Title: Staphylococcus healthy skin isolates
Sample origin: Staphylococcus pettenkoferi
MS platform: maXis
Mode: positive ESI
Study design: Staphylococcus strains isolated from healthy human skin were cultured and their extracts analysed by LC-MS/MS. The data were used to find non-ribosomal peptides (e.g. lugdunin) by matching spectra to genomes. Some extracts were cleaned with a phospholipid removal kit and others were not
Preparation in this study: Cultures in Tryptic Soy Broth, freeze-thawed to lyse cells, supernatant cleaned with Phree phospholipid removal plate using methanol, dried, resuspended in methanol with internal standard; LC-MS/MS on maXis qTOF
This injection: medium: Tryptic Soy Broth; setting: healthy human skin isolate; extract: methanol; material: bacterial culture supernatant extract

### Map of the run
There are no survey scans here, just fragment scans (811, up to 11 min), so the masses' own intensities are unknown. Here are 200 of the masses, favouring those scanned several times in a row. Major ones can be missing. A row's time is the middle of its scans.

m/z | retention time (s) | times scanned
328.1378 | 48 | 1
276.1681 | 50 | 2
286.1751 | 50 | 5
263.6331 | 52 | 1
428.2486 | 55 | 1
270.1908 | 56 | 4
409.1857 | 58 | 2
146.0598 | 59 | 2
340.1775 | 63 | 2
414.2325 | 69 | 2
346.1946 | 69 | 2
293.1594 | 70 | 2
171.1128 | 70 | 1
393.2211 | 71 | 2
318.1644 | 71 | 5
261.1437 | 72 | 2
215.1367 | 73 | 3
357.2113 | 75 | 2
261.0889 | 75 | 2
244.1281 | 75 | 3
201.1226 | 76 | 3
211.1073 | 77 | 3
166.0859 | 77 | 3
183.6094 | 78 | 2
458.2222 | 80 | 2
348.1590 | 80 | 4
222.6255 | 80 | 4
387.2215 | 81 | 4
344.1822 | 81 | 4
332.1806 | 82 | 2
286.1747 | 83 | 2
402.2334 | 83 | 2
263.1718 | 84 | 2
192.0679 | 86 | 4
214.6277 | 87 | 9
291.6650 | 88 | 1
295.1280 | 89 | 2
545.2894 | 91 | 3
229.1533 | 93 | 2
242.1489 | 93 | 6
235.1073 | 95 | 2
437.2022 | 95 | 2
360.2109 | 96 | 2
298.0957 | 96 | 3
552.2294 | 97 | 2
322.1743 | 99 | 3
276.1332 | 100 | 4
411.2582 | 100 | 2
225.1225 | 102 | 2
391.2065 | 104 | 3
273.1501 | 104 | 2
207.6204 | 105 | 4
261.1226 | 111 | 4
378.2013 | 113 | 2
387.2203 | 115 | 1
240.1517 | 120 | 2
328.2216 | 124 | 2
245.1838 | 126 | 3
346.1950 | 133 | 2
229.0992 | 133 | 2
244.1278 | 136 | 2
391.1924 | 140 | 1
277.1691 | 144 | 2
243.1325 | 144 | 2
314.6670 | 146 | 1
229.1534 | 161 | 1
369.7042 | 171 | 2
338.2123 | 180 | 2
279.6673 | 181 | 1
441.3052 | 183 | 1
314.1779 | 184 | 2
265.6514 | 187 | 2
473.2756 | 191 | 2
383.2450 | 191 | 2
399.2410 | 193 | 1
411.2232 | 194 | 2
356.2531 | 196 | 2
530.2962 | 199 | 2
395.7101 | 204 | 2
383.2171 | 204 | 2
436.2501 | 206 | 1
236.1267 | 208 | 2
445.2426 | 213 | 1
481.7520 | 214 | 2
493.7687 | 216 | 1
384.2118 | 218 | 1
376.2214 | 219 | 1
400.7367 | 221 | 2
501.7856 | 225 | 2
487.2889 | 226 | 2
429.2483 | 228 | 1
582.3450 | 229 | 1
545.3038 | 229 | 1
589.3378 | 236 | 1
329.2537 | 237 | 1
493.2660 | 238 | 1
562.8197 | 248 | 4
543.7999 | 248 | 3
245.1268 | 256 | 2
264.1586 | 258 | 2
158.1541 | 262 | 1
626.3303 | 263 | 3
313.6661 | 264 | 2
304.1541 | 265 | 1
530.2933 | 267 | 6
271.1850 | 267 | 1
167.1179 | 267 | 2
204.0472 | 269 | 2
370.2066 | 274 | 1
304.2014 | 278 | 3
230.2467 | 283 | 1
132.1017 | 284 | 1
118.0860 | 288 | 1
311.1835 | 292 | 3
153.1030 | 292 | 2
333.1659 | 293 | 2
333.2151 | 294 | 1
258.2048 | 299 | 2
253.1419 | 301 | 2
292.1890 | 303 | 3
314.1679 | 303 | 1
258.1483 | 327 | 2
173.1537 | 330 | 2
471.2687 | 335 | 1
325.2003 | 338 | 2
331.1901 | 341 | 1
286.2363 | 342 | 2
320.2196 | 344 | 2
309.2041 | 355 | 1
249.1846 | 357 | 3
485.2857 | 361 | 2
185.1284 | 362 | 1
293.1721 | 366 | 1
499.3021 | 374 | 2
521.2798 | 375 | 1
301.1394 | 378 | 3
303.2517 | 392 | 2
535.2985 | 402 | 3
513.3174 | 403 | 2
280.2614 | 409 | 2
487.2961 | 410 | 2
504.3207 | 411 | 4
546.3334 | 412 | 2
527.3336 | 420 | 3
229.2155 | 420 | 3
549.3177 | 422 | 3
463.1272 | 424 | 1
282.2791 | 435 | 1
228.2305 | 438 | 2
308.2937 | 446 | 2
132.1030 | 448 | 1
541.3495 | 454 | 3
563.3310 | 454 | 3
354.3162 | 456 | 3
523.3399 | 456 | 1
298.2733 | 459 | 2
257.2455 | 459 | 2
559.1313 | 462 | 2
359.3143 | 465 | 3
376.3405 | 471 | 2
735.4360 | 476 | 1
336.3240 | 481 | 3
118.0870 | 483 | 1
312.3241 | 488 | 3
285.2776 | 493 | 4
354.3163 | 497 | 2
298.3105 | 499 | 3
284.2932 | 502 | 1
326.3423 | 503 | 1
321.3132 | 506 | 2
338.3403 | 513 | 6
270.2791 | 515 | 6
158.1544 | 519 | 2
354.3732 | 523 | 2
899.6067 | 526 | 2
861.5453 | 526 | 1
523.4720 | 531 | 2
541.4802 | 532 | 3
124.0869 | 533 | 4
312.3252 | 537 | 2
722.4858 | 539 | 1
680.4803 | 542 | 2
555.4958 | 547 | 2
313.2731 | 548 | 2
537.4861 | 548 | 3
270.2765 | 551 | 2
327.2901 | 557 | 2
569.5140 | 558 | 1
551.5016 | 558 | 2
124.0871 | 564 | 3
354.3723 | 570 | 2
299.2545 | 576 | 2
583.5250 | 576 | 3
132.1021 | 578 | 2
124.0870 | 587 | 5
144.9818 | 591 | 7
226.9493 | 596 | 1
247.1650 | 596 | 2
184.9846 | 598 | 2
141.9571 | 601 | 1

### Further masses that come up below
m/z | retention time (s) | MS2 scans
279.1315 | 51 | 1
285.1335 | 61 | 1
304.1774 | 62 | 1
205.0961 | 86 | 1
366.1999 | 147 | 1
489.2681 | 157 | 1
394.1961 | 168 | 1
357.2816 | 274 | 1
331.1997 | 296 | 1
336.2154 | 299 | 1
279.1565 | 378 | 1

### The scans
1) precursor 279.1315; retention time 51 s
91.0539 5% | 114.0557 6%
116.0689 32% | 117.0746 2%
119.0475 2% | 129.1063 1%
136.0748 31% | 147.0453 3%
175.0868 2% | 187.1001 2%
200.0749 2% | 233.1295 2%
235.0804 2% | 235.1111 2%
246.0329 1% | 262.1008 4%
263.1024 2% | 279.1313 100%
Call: C14H18N2O4, [M+H]+: tyrosyl-proline or an isomer (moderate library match). NC(Cc1ccc(O)cc1)C(=O)N1CCCC1C(=O)O. Belongs to Organic acids and derivatives / Carboxylic acids and derivatives.
Peak assignments:
- 91.0539: C7H7+ (loss of C7H12N2O4)
- 114.0557: C5H8NO2+ (loss of C9H11NO2)
- 116.0689: C5H10NO2+ (loss of C9H9NO2)
- 119.0475: C8H7O+ (loss of C6H12N2O3)
- 136.0748: C8H10NO+ (loss of C6H9NO3)
- 147.0453: C9H7O2+ (loss of C5H12N2O2)
- 279.1313: C14H19N2O4+ (precursor)

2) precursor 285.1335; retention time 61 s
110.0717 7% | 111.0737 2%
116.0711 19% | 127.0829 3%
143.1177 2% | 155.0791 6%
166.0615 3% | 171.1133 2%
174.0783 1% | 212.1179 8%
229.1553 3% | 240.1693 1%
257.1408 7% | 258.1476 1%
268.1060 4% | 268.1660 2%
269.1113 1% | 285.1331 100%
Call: Tentatively CYCLO(-HIS-PHE), O=C1NC(Cc2cnc[nH]2)C(=O)NC1Cc1ccccc1 or a related isomer (C15H16N4O2, [M+H]+).
Peak assignments:
- 110.0717: C5H8N3+ (loss of C10H9NO2)
- 116.0711: C5H10NO2+ (loss of C10H7N3)
- 166.0615: C7H8N3O2+ (loss of C8H9N)
- 212.1179: C13H14N3+ (loss of C2H3NO2)
- 257.1408: C14H17N4O+ (loss of CO)
- 268.1060: C15H14N3O2+ (loss of NH3)
- 285.1331: C15H17N4O2+ (precursor)

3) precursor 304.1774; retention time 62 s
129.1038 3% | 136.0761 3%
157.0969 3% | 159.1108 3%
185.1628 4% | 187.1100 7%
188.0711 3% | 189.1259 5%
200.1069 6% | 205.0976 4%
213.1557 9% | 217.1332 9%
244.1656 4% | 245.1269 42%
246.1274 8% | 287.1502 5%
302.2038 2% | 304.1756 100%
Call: Tentatively N=C(N)NCCCC1NC(=O)C(Cc2ccccc2)NC1=O or a related isomer (C15H21N5O2, [M+H]+).
Peak assignments:
- 129.1038: C6H13N2O+ (loss of C9H9N3O)
- 136.0761: C8H10NO+ (loss of C7H12N4O)
- 157.0969: C7H13N2O2+ (loss of C8H9N3)
- 188.0711: C11H10NO2+ (loss of C4H12N4)
- 200.1069: C13H14NO+ (loss of C2H8N4O)
- 205.0976: C11H13N2O2+ (loss of C4H9N3)
- 217.1332: C13H17N2O+ (loss of C2H5N3O)
- 245.1269: C14H17N2O2+ (loss of CH5N3)
- 287.1502: C15H19N4O2+ (loss of NH3)
- 304.1756: C15H22N5O2+ (precursor)

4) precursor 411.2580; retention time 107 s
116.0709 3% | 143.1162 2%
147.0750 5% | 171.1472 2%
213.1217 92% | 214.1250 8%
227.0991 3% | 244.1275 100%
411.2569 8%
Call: Likely CC(C)C(N)C(=O)NC(C(=O)N1CCCC1C(=O)N1CCCC1C(=O)O)C(C)C or a close isomer (C20H34N4O5, [M+H]+). Likely class: Polypeptides.
Peak assignments:
- 147.0750: C5H11N2O3+
- 213.1217: C10H17N2O3+ (loss of C10H18N2O2)
- 244.1275: C10H18N3O4+ (loss of C10H17NO)
- 411.2569: C20H35N4O5+ (precursor)

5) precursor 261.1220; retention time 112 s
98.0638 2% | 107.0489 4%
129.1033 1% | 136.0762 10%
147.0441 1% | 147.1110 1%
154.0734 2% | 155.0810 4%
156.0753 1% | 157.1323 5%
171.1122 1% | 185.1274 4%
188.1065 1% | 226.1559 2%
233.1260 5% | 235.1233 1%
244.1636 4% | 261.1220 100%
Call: Likely cyclo(tyrosyl-prolyl), O=C1NC(Cc2ccc(O)cc2)C(=O)N2CCCC12 or a close isomer (C14H16N2O3, [M+H]+). Likely class: Carboxylic acids and derivatives.
Peak assignments:
- 107.0489: C7H7O+ (loss of C7H10N2O2)
- 129.1033: C6H13N2O+ (loss of C8H4O2)
- 136.0762: C8H10NO+ (loss of C6H7NO2)
- 147.0441: C9H7O2+ (loss of C5H10N2O)
- 155.0810: C7H11N2O2+ (loss of C7H6O)
- 188.1065: C12H14NO+ (loss of C2H3NO2)
- 233.1260: C13H17N2O2+ (loss of CO)
- 261.1220: C14H17N2O3+ (precursor)

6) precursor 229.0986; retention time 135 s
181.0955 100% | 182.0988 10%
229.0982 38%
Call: Tentatively cyclo(methionylpropyl), CSCCC1NC(=O)C2CCCN2C1=O or a related isomer (C10H16N2O2S, [M+H]+).
Peak assignments:
- 181.0955: C9H13N2O2+ (loss of CH4S)
- 229.0982: C10H17N2O2S+ (precursor)

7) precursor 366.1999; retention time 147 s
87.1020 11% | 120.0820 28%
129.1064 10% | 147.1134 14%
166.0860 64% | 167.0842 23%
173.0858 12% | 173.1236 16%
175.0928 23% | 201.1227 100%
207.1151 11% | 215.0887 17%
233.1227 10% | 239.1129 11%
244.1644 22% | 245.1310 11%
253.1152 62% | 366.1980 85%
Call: Tentatively Leu-Ser-Phe, CC(C)CC(N)C(=O)NC(CO)C(=O)NC(Cc1ccccc1)C(=O)O or a related isomer (C18H27N3O5, [M+H]+). Likely class: Polypeptides. This scan alone may not settle the call.
Peak assignments:
- 120.0820: C8H10N+
- 147.1134: C6H15N2O2+
- 166.0860: C9H12NO2+
- 167.0842: C13H11+
- 201.1227: C9H17N2O3+ (loss of C9H11NO2)
- 207.1151: C16H15+
- 244.1644: C11H22N3O3+ (loss of C7H6O2)
- 245.1310: C14H17N2O2+ (loss of C4H11NO3)
- 253.1152: C12H17N2O4+ (loss of C6H11NO)
- 366.1980: C18H28N3O5+ (precursor)
Chance of each structure for C18H27N3O5 [M+H]+:
- Leu-Ser-Phe, CC(C)CC(N)C(=O)NC(CO)C(=O)NC(Cc1ccccc1)C(=O)O: 0.26
- Ile-Ser-Phe, CCC(C)C(N)C(=O)NC(CO)C(=O)NC(Cc1ccccc1)C(=O)O: 0.08
- none of these: 0.66

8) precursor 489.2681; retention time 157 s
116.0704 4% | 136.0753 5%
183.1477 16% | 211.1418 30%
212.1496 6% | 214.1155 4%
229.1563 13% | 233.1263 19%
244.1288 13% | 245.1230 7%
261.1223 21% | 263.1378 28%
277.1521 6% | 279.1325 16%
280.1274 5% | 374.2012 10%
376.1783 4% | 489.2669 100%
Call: Tentatively CC(C)CC(N)C(=O)N1CCCC1C(=O)NC(Cc1ccc(O)cc1)C(=O)N1CCCC1C(=O)O or a related isomer (C25H36N4O6, [M+H]+). Likely class: Polypeptides.
Peak assignments:
- 116.0704: C5H10NO2+
- 136.0753: C8H10NO+
- 183.1477: C10H19N2O+
- 244.1288: C10H18N3O4+
- 245.1230: C9H17N4O4+
- 261.1223: C14H17N2O3+
- 280.1274: C13H18N3O4+
- 489.2669: C25H37N4O6+ (precursor)
Chance of each structure for C25H36N4O6 [M+H]+:
- CC(C)CC(N)C(=O)N1CCCC1C(=O)NC(Cc1ccc(O)cc1)C(=O)N1CCCC1C(=O)O: 0.13
- CCC(C)C(N)C(=O)N1CCCC1C(=O)NC(Cc1ccc(O)cc1)C(=O)N1CCCC1C(=O)O (in silico): 0.05
- none of these: 0.82

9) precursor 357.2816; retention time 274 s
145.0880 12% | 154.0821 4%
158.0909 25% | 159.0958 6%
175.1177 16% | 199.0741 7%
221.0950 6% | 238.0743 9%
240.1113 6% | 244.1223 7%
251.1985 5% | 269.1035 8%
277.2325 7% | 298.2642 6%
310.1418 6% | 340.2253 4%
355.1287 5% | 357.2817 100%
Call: Likely Arg-C12:0, CCCCCCCCCCCC(=O)NC(CCCNC(=N)N)C(=O)O or a close isomer (C18H36N4O3, [M+H]+). This scan alone may not settle the call.
Peak assignments:
- 158.0909: C6H12N3O2+ (loss of C12H25NO)
- 175.1177: C6H15N4O2+ (loss of C12H22O)
- 251.1985: C16H27O2+ (loss of C2H10N4O)
- 357.2817: C18H37N4O3+ (precursor)
Chance of each structure for C18H36N4O3 [M+H]+:
- Arg-C12:0, CCCCCCCCCCCC(=O)NC(CCCNC(=N)N)C(=O)O: 0.33
- none of these: 0.67

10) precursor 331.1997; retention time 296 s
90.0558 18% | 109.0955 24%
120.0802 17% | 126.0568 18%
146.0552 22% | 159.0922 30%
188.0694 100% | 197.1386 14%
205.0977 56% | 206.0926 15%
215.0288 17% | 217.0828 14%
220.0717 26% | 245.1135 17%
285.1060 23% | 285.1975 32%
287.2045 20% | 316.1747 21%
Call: Likely Trp-C8:0, CCCCCCCC(=O)NC(Cc1c[nH]c2ccccc12)C(=O)O or a close isomer (C19H26N2O3, [M+H]+). Likely class: Carboxylic acids and derivatives.
Peak assignments:
- 90.0558: C3H8NO2+
- 120.0802: C8H10N+
- 159.0922: C10H11N2+ (loss of C9H16O3)
- 188.0694: C11H10NO2+ (loss of C8H17NO)
- 205.0977: C11H13N2O2+ (loss of C8H14O)
- 285.1975: C18H25N2O+ (loss of CH2O2)
Chance of each structure for C19H26N2O3 [M+H]+:
- Trp-C8:0, CCCCCCCC(=O)NC(Cc1c[nH]c2ccccc12)C(=O)O: 0.43
- CCC(CC(=O)NC(Cc1c[nH]c2ccccc12)C(=O)O)C(C)C: 0.04
- none of these: 0.53

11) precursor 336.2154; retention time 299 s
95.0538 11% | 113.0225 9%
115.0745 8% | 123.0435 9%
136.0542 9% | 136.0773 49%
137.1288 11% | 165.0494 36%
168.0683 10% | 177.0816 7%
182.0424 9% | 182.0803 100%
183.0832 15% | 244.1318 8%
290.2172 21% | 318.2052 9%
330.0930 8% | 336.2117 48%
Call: Likely C10:0 N-Acyl Tyrosine, CCCCCCCCCC(=O)NC(Cc1ccc(O)cc1)C(=O)O or a close isomer (C19H29NO4, [M+H]+). Likely class: Carboxylic acids and derivatives.
Peak assignments:
- 113.0225: C5H5O3+
- 115.0745: C6H11O2+
- 123.0435: C7H7O2+
- 136.0773: C8H10NO+
- 182.0424: C8H8NO4+ (loss of C11H22)
- 182.0803: C9H12NO3+ (loss of C10H18O)
- 318.2052: C19H28NO3+ (loss of H2O)
Chance of each structure for C19H29NO4 [M+H]+:
- C10:0 N-Acyl Tyrosine, CCCCCCCCCC(=O)NC(Cc1ccc(O)cc1)C(=O)O: 0.43
- none of these: 0.57

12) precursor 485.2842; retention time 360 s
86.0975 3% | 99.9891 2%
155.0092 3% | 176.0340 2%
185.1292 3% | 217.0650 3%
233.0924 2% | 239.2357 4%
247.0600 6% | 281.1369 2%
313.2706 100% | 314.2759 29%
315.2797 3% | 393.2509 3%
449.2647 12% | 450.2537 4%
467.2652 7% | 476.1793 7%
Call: [M+H]+ of C22H45O9P. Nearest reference: LPG 16:0; the fit is partial. The spectrum gives chain length, not branching or attachment site. Belongs to lysophosphatidylglycerol.
Peak assignments:
- 155.0092: C3H8O5P+
- 239.2357: C16H31O+
- 313.2706: C19H37O3+ (loss of C3H9O6P)
- 449.2647: C22H42O7P+ (loss of 2 H2O)

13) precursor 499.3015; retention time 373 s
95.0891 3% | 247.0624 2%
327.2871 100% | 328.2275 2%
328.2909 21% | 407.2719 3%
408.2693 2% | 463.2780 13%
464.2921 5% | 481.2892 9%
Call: Tentatively the lipid LPG 17:0 (C23H47O9P, [M+H]+).
Peak assignments:
- 327.2871: C20H39O3+ (loss of C3H9O6P)
- 463.2780: C23H44O7P+ (loss of 2 H2O)
- 481.2892: C23H46O8P+ (loss of H2O)

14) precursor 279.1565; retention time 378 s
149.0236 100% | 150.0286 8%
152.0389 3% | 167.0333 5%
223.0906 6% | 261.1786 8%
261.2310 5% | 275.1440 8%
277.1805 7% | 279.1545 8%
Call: Tentatively Dibutyl phthalate, CCCCOC(=O)c1ccccc1C(=O)OCCCC or a related isomer (C16H22O4, [M+H]+). Likely class: Benzene and substituted derivatives. This scan alone may not settle the call.
Peak assignments:
- 149.0236: C8H5O3+ (loss of C8H18O)
- 167.0333: C8H7O4+ (loss of C8H16)
Chance of each structure for C16H22O4 [M+H]+:
- Dibutyl phthalate, CCCCOC(=O)c1ccccc1C(=O)OCCCC: 0.47
- Butyl isobutyl phthalate, CCCCOC(=O)c1ccccc1C(=O)OCC(C)C: 0.09
- Diisobutyl phthalate, CC(C)COC(=O)c1ccccc1C(=O)OCC(C)C: 0.03
- none of these: 0.41

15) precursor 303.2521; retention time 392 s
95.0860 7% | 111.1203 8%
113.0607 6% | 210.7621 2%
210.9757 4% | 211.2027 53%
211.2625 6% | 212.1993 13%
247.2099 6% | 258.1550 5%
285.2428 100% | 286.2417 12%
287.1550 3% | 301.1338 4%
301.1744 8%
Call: Probably MG 14:0, C17H34O4, as [M+H]+. This scan alone may not settle the call.
Peak assignments:
- 95.0860: C7H11+
- 113.0607: C6H9O2+
- 285.2428: C17H33O3+ (loss of H2O)

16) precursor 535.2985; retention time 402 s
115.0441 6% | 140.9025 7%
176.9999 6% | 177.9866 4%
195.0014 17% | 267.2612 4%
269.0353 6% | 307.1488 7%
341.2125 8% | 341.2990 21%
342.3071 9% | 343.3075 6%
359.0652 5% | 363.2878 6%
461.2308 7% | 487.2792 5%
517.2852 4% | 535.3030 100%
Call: Probably LPG 18:0, C24H49O9P, as [M+Na]+.
Peak assignments:
- 461.2308: C20H39NaO8P+ (loss of C4H10O)
- 487.2792: C23H45NaO7P+ (loss of CH4O2)
- 517.2852: C24H47NaO8P+ (loss of H2O)
- 535.3030: C24H49NaO9P+ (precursor)

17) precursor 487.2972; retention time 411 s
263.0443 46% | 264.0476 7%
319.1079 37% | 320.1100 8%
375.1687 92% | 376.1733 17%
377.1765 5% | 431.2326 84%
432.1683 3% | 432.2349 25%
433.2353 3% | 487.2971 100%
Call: Tentatively CC(C)(C)c1cc2c(c(C(C)(C)C)c1)OP(=O)(O)Oc1c(cc(C(C)(C)C)cc1C(C)(C)C)C2 (C29H43O4P, [M+H]+). Likely class: Organic phosphoric acids and derivatives.
Peak assignments:
- 263.0443: C13H12O4P+
- 319.1079: C17H20O4P+ (loss of C12H24)
- 375.1687: C21H28O4P+ (loss of C8H16)
- 431.2326: C25H36O4P+ (loss of C4H8)
- 487.2971: C29H44O4P+ (precursor)
Chance of each structure for C29H43O4P [M+H]+:
- CC(C)(C)c1cc2c(c(C(C)(C)C)c1)OP(=O)(O)Oc1c(cc(C(C)(C)C)cc1C(C)(C)C)C2: 0.56
- COP1(=O)Oc2c(cc(C(C)(C)C)cc2C(C)(C)C)-c2cc(C(C)(C)C)cc(C(C)(C)C)c2O1: 0.03
- CC(C)(C)c1cc(C(C)(C)C)c2cc1Cc1cc(c(C(C)(C)C)cc1C(C)(C)C)OP(=O)(O)O2: 0.03
- none of these: 0.38

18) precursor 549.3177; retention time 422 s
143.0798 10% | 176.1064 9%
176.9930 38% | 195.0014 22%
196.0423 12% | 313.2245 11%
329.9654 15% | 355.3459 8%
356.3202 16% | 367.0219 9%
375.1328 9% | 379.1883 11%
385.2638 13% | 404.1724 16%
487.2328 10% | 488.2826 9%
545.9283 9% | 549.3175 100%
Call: Tentatively the lipid LPG 19:0 (C25H51O9P, [M+Na]+). This ion alone may not settle the call.

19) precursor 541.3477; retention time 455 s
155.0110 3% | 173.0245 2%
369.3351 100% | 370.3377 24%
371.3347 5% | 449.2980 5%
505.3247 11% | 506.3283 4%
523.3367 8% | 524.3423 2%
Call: Tentatively the lipid LPG 20:0 (C26H53O9P, [M+H]+).
Peak assignments:
- 369.3351: C23H45O3+ (loss of C3H9O6P)
- 449.2980: C23H46O6P+ (loss of C3H8O3)
- 505.3247: C26H50O7P+ (loss of 2 H2O)
- 523.3367: C26H52O8P+ (loss of H2O)

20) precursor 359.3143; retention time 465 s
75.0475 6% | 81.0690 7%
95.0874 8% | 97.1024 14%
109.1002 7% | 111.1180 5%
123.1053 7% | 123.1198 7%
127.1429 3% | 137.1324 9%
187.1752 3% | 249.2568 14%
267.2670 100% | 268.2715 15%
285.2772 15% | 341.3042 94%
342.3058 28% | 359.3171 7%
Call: Probably MG 18:0, C21H42O4, as [M+H]+.
Peak assignments:
- 81.0690: C6H9+
- 97.1024: C7H13+
- 109.1002: C8H13+
- 111.1180: C8H15+
- 137.1324: C10H17+
- 249.2568: C18H33+
- 267.2670: C18H35O+ (loss of C3H8O3)
- 285.2772: C18H37O2+ (loss of C3H6O2)
- 341.3042: C21H41O3+ (loss of H2O)
- 359.3171: C21H43O4+ (precursor)

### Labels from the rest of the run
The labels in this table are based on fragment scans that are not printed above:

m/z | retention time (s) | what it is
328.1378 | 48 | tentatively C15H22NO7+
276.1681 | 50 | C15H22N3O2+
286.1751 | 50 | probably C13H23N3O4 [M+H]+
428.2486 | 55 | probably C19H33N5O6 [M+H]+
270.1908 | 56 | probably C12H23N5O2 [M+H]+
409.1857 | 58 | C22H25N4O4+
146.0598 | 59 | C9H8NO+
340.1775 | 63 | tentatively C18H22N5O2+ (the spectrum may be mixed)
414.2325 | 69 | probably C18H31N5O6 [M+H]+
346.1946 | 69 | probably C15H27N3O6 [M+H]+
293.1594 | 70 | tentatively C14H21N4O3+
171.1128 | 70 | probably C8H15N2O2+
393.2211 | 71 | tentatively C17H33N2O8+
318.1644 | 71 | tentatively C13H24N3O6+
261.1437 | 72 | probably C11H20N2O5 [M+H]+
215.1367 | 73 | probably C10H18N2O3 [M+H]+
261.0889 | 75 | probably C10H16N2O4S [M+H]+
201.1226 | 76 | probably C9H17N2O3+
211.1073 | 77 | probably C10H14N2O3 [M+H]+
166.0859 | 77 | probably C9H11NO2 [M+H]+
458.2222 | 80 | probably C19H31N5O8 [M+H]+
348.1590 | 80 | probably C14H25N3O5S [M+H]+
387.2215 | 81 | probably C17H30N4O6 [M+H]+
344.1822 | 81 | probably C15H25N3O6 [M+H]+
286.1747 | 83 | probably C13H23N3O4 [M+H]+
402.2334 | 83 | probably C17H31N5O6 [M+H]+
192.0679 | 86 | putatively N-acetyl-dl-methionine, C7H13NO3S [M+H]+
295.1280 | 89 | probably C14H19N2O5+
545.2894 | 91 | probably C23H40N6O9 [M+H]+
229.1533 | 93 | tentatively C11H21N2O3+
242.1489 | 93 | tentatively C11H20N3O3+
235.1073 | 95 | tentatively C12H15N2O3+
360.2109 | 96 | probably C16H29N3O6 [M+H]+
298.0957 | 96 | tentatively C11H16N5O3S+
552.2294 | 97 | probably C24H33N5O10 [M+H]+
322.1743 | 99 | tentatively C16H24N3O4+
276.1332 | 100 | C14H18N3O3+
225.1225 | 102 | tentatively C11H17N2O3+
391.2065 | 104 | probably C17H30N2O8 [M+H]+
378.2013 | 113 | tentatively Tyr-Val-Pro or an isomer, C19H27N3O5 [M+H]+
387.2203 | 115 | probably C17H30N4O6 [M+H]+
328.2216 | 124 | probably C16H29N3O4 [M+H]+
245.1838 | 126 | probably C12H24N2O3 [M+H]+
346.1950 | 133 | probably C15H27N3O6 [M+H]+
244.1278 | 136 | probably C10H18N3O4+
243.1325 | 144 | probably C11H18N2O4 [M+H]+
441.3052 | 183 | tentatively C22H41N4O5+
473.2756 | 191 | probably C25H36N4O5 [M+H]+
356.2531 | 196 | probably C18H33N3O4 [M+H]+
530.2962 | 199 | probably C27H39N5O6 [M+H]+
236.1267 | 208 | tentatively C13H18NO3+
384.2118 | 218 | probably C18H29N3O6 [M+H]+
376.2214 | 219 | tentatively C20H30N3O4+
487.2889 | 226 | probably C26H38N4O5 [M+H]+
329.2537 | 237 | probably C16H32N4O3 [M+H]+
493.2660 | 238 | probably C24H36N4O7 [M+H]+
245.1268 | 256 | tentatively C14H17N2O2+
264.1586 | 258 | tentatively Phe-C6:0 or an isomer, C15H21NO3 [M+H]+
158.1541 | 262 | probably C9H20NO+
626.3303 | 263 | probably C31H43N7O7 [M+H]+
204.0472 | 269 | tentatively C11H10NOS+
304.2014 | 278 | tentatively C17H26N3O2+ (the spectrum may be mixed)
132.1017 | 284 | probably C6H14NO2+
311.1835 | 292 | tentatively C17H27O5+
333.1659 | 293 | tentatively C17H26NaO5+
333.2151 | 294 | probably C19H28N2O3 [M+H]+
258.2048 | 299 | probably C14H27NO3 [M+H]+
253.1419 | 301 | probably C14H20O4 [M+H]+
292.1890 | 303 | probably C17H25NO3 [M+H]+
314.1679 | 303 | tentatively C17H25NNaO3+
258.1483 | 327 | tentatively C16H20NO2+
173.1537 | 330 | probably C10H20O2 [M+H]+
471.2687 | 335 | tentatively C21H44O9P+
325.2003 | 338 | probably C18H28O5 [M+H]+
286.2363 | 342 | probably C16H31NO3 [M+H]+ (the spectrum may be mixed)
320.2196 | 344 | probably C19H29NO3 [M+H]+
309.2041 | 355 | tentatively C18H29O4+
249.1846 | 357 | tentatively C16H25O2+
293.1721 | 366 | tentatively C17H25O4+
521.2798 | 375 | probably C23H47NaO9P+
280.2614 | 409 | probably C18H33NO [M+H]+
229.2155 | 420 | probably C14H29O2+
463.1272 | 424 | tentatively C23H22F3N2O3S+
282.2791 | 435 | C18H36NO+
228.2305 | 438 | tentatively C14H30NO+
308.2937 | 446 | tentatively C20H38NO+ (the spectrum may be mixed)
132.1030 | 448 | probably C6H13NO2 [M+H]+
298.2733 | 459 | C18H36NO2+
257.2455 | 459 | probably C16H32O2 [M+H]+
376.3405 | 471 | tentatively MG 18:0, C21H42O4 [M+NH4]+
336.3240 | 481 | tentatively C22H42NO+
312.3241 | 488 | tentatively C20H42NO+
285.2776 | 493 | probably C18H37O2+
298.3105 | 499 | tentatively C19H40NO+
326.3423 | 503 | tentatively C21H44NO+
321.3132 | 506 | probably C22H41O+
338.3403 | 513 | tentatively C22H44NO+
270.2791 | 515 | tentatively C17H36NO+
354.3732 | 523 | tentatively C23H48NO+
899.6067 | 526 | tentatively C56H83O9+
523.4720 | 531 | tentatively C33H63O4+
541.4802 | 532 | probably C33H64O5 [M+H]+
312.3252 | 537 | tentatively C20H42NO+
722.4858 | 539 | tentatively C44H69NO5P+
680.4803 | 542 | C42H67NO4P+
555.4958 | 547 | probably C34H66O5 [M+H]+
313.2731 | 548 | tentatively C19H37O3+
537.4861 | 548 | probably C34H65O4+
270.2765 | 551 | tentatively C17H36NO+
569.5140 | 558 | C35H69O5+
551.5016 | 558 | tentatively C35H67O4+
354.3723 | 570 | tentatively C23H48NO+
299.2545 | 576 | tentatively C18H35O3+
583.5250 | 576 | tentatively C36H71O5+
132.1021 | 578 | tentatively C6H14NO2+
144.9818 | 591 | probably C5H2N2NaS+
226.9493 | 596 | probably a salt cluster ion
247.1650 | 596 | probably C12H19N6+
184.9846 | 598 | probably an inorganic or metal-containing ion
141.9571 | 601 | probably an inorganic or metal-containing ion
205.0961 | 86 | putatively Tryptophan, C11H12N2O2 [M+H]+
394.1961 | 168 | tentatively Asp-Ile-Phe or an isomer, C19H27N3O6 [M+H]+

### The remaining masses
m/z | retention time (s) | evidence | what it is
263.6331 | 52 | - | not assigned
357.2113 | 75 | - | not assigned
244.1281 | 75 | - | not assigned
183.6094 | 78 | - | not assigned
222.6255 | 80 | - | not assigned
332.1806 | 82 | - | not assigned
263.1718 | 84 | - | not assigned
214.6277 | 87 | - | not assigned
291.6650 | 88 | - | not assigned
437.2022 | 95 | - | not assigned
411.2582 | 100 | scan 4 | likely CC(C)C(N)C(=O)NC(C(=O)N1CCCC1C(=O)N1CCCC1C(=O)O)C(C)C or an isomer, C20H34N4O5 [M+H]+
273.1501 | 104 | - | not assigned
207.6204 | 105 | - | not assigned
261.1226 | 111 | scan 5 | likely cyclo(tyrosyl-prolyl) or an isomer, C14H16N2O3 [M+H]+
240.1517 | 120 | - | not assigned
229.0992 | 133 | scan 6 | tentatively cyclo(methionylpropyl) or an isomer, C10H16N2O2S [M+H]+
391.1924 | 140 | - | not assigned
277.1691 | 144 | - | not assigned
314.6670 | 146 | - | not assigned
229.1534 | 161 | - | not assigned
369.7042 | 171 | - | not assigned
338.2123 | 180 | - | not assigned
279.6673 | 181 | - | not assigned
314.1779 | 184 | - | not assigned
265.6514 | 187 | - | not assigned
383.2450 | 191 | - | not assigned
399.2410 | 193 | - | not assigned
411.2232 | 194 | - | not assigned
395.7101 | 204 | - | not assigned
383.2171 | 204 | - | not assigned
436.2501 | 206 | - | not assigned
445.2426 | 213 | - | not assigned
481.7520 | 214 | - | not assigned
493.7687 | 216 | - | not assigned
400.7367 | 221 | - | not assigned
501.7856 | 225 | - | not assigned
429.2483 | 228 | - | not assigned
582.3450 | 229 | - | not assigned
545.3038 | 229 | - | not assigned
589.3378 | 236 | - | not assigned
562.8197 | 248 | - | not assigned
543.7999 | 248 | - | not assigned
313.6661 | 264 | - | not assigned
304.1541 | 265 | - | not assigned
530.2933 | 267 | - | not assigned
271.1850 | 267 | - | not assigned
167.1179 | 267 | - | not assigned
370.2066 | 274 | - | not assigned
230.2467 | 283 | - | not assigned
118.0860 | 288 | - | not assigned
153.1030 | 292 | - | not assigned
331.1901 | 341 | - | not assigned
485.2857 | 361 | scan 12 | tentatively LPG 16:0 or an isomer, C22H45O9P [M+H]+
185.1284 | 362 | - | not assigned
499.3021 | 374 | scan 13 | tentatively LPG 17:0, C23H47O9P [M+H]+
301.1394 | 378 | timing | probably [M+Na]+ of the molecule that gives 279.1565 (tentatively Dibutyl phthalate or an isomer), usually a lab contaminant
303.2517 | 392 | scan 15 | likely MG 14:0, C17H34O4 [M+H]+
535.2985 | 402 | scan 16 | likely LPG 18:0, C24H49O9P [M+Na]+
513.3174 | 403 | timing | probably [M+H]+ of the molecule that gives 535.2985 (likely LPG 18:0)
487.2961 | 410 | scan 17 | tentatively CC(C)(C)c1cc2c(c(C(C)(C)C)c1)OP(=O)(O)Oc1c(cc(C(C)(C)C)cc1C(C)(C)C)C2, C29H43O4P [M+H]+, usually a lab contaminant
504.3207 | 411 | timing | probably [M+NH4]+ of the molecule that gives 487.2961 (C29H43O4P), usually a lab contaminant
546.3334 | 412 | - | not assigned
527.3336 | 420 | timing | probably [M+H]+ of the molecule that gives 549.3177 (tentatively LPG 19:0)
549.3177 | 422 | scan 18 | tentatively LPG 19:0, C25H51O9P [M+Na]+
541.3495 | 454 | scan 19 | tentatively LPG 20:0, C26H53O9P [M+H]+
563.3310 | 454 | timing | probably [M+Na]+ of the molecule that gives 541.3495 (tentatively LPG 20:0)
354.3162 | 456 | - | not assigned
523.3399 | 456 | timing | probably [M+H-H2O]+ of the molecule that gives 541.3495 (tentatively LPG 20:0)
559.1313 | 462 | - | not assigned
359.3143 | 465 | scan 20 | likely MG 18:0, C21H42O4 [M+H]+
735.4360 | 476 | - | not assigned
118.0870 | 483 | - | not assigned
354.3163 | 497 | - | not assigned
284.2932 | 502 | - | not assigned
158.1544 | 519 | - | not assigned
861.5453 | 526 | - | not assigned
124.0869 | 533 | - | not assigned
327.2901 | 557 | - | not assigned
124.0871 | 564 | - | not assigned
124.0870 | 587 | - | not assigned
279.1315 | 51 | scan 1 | tentatively tyrosyl-proline or an isomer, C14H18N2O4 [M+H]+
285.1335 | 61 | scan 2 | tentatively CYCLO(-HIS-PHE) or an isomer, C15H16N4O2 [M+H]+
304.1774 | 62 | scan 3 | tentatively N=C(N)NCCCC1NC(=O)C(Cc2ccccc2)NC1=O or an isomer, C15H21N5O2 [M+H]+
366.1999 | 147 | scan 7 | tentatively Leu-Ser-Phe or an isomer, C18H27N3O5 [M+H]+
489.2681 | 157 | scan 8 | tentatively CC(C)CC(N)C(=O)N1CCCC1C(=O)NC(Cc1ccc(O)cc1)C(=O)N1CCCC1C(=O)O or an isomer, C25H36N4O6 [M+H]+
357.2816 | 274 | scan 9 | likely Arg-C12:0 or an isomer, C18H36N4O3 [M+H]+
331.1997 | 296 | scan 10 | likely Trp-C8:0 or an isomer, C19H26N2O3 [M+H]+
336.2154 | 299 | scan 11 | likely C10:0 N-Acyl Tyrosine or an isomer, C19H29NO4 [M+H]+
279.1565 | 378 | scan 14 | tentatively Dibutyl phthalate or an isomer, C16H22O4 [M+H]+, usually a lab contaminant

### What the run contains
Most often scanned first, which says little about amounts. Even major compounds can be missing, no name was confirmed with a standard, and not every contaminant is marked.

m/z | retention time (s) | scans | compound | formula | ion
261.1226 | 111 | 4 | likely cyclo(tyrosyl-prolyl) or an isomer | C14H16N2O3 | [M+H]+
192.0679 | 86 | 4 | putatively N-acetyl-dl-methionine | C7H13NO3S | [M+H]+
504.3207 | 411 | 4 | tentatively CC(C)(C)c1cc2c(c(C(C)(C)C)c1)OP(=O)(O)Oc1c(cc(C(C)(C)C)cc1C(C)(C)C)C2, usually a lab contaminant | C29H43O4P | probably [M+NH4]+
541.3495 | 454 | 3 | tentatively LPG 20:0 | C26H53O9P | [M+H]+
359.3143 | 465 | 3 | likely MG 18:0 | C21H42O4 | [M+H]+
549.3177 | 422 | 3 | tentatively LPG 19:0 | C25H51O9P | [M+Na]+
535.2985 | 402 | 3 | likely LPG 18:0 | C24H49O9P | [M+Na]+
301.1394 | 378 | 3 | tentatively Dibutyl phthalate or an isomer, usually a lab contaminant | C16H22O4 | probably [M+Na]+
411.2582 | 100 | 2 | likely CC(C)C(N)C(=O)NC(C(=O)N1CCCC1C(=O)N1CCCC1C(=O)O)C(C)C or an isomer | C20H34N4O5 | [M+H]+
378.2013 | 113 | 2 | tentatively Tyr-Val-Pro or an isomer | C19H27N3O5 | [M+H]+
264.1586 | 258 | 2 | tentatively Phe-C6:0 or an isomer | C15H21NO3 | [M+H]+
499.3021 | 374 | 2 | tentatively LPG 17:0 | C23H47O9P | [M+H]+
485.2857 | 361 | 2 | tentatively LPG 16:0 or an isomer | C22H45O9P | [M+H]+
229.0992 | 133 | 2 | tentatively cyclo(methionylpropyl) or an isomer | C10H16N2O2S | [M+H]+
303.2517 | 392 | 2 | likely MG 14:0 | C17H34O4 | [M+H]+
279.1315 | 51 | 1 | tentatively tyrosyl-proline or an isomer | C14H18N2O4 | [M+H]+
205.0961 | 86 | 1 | putatively Tryptophan | C11H12N2O2 | [M+H]+
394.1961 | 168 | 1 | tentatively Asp-Ile-Phe or an isomer | C19H27N3O6 | [M+H]+
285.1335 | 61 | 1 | tentatively CYCLO(-HIS-PHE) or an isomer | C15H16N4O2 | [M+H]+
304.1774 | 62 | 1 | tentatively N=C(N)NCCCC1NC(=O)C(Cc2ccccc2)NC1=O or an isomer | C15H21N5O2 | [M+H]+
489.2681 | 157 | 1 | tentatively CC(C)CC(N)C(=O)N1CCCC1C(=O)NC(Cc1ccc(O)cc1)C(=O)N1CCCC1C(=O)O or an isomer | C25H36N4O6 | [M+H]+
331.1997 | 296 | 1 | likely Trp-C8:0 or an isomer | C19H26N2O3 | [M+H]+
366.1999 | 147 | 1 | tentatively Leu-Ser-Phe or an isomer | C18H27N3O5 | [M+H]+
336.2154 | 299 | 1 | likely C10:0 N-Acyl Tyrosine or an isomer | C19H29NO4 | [M+H]+
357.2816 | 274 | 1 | likely Arg-C12:0 or an isomer | C18H36N4O3 | [M+H]+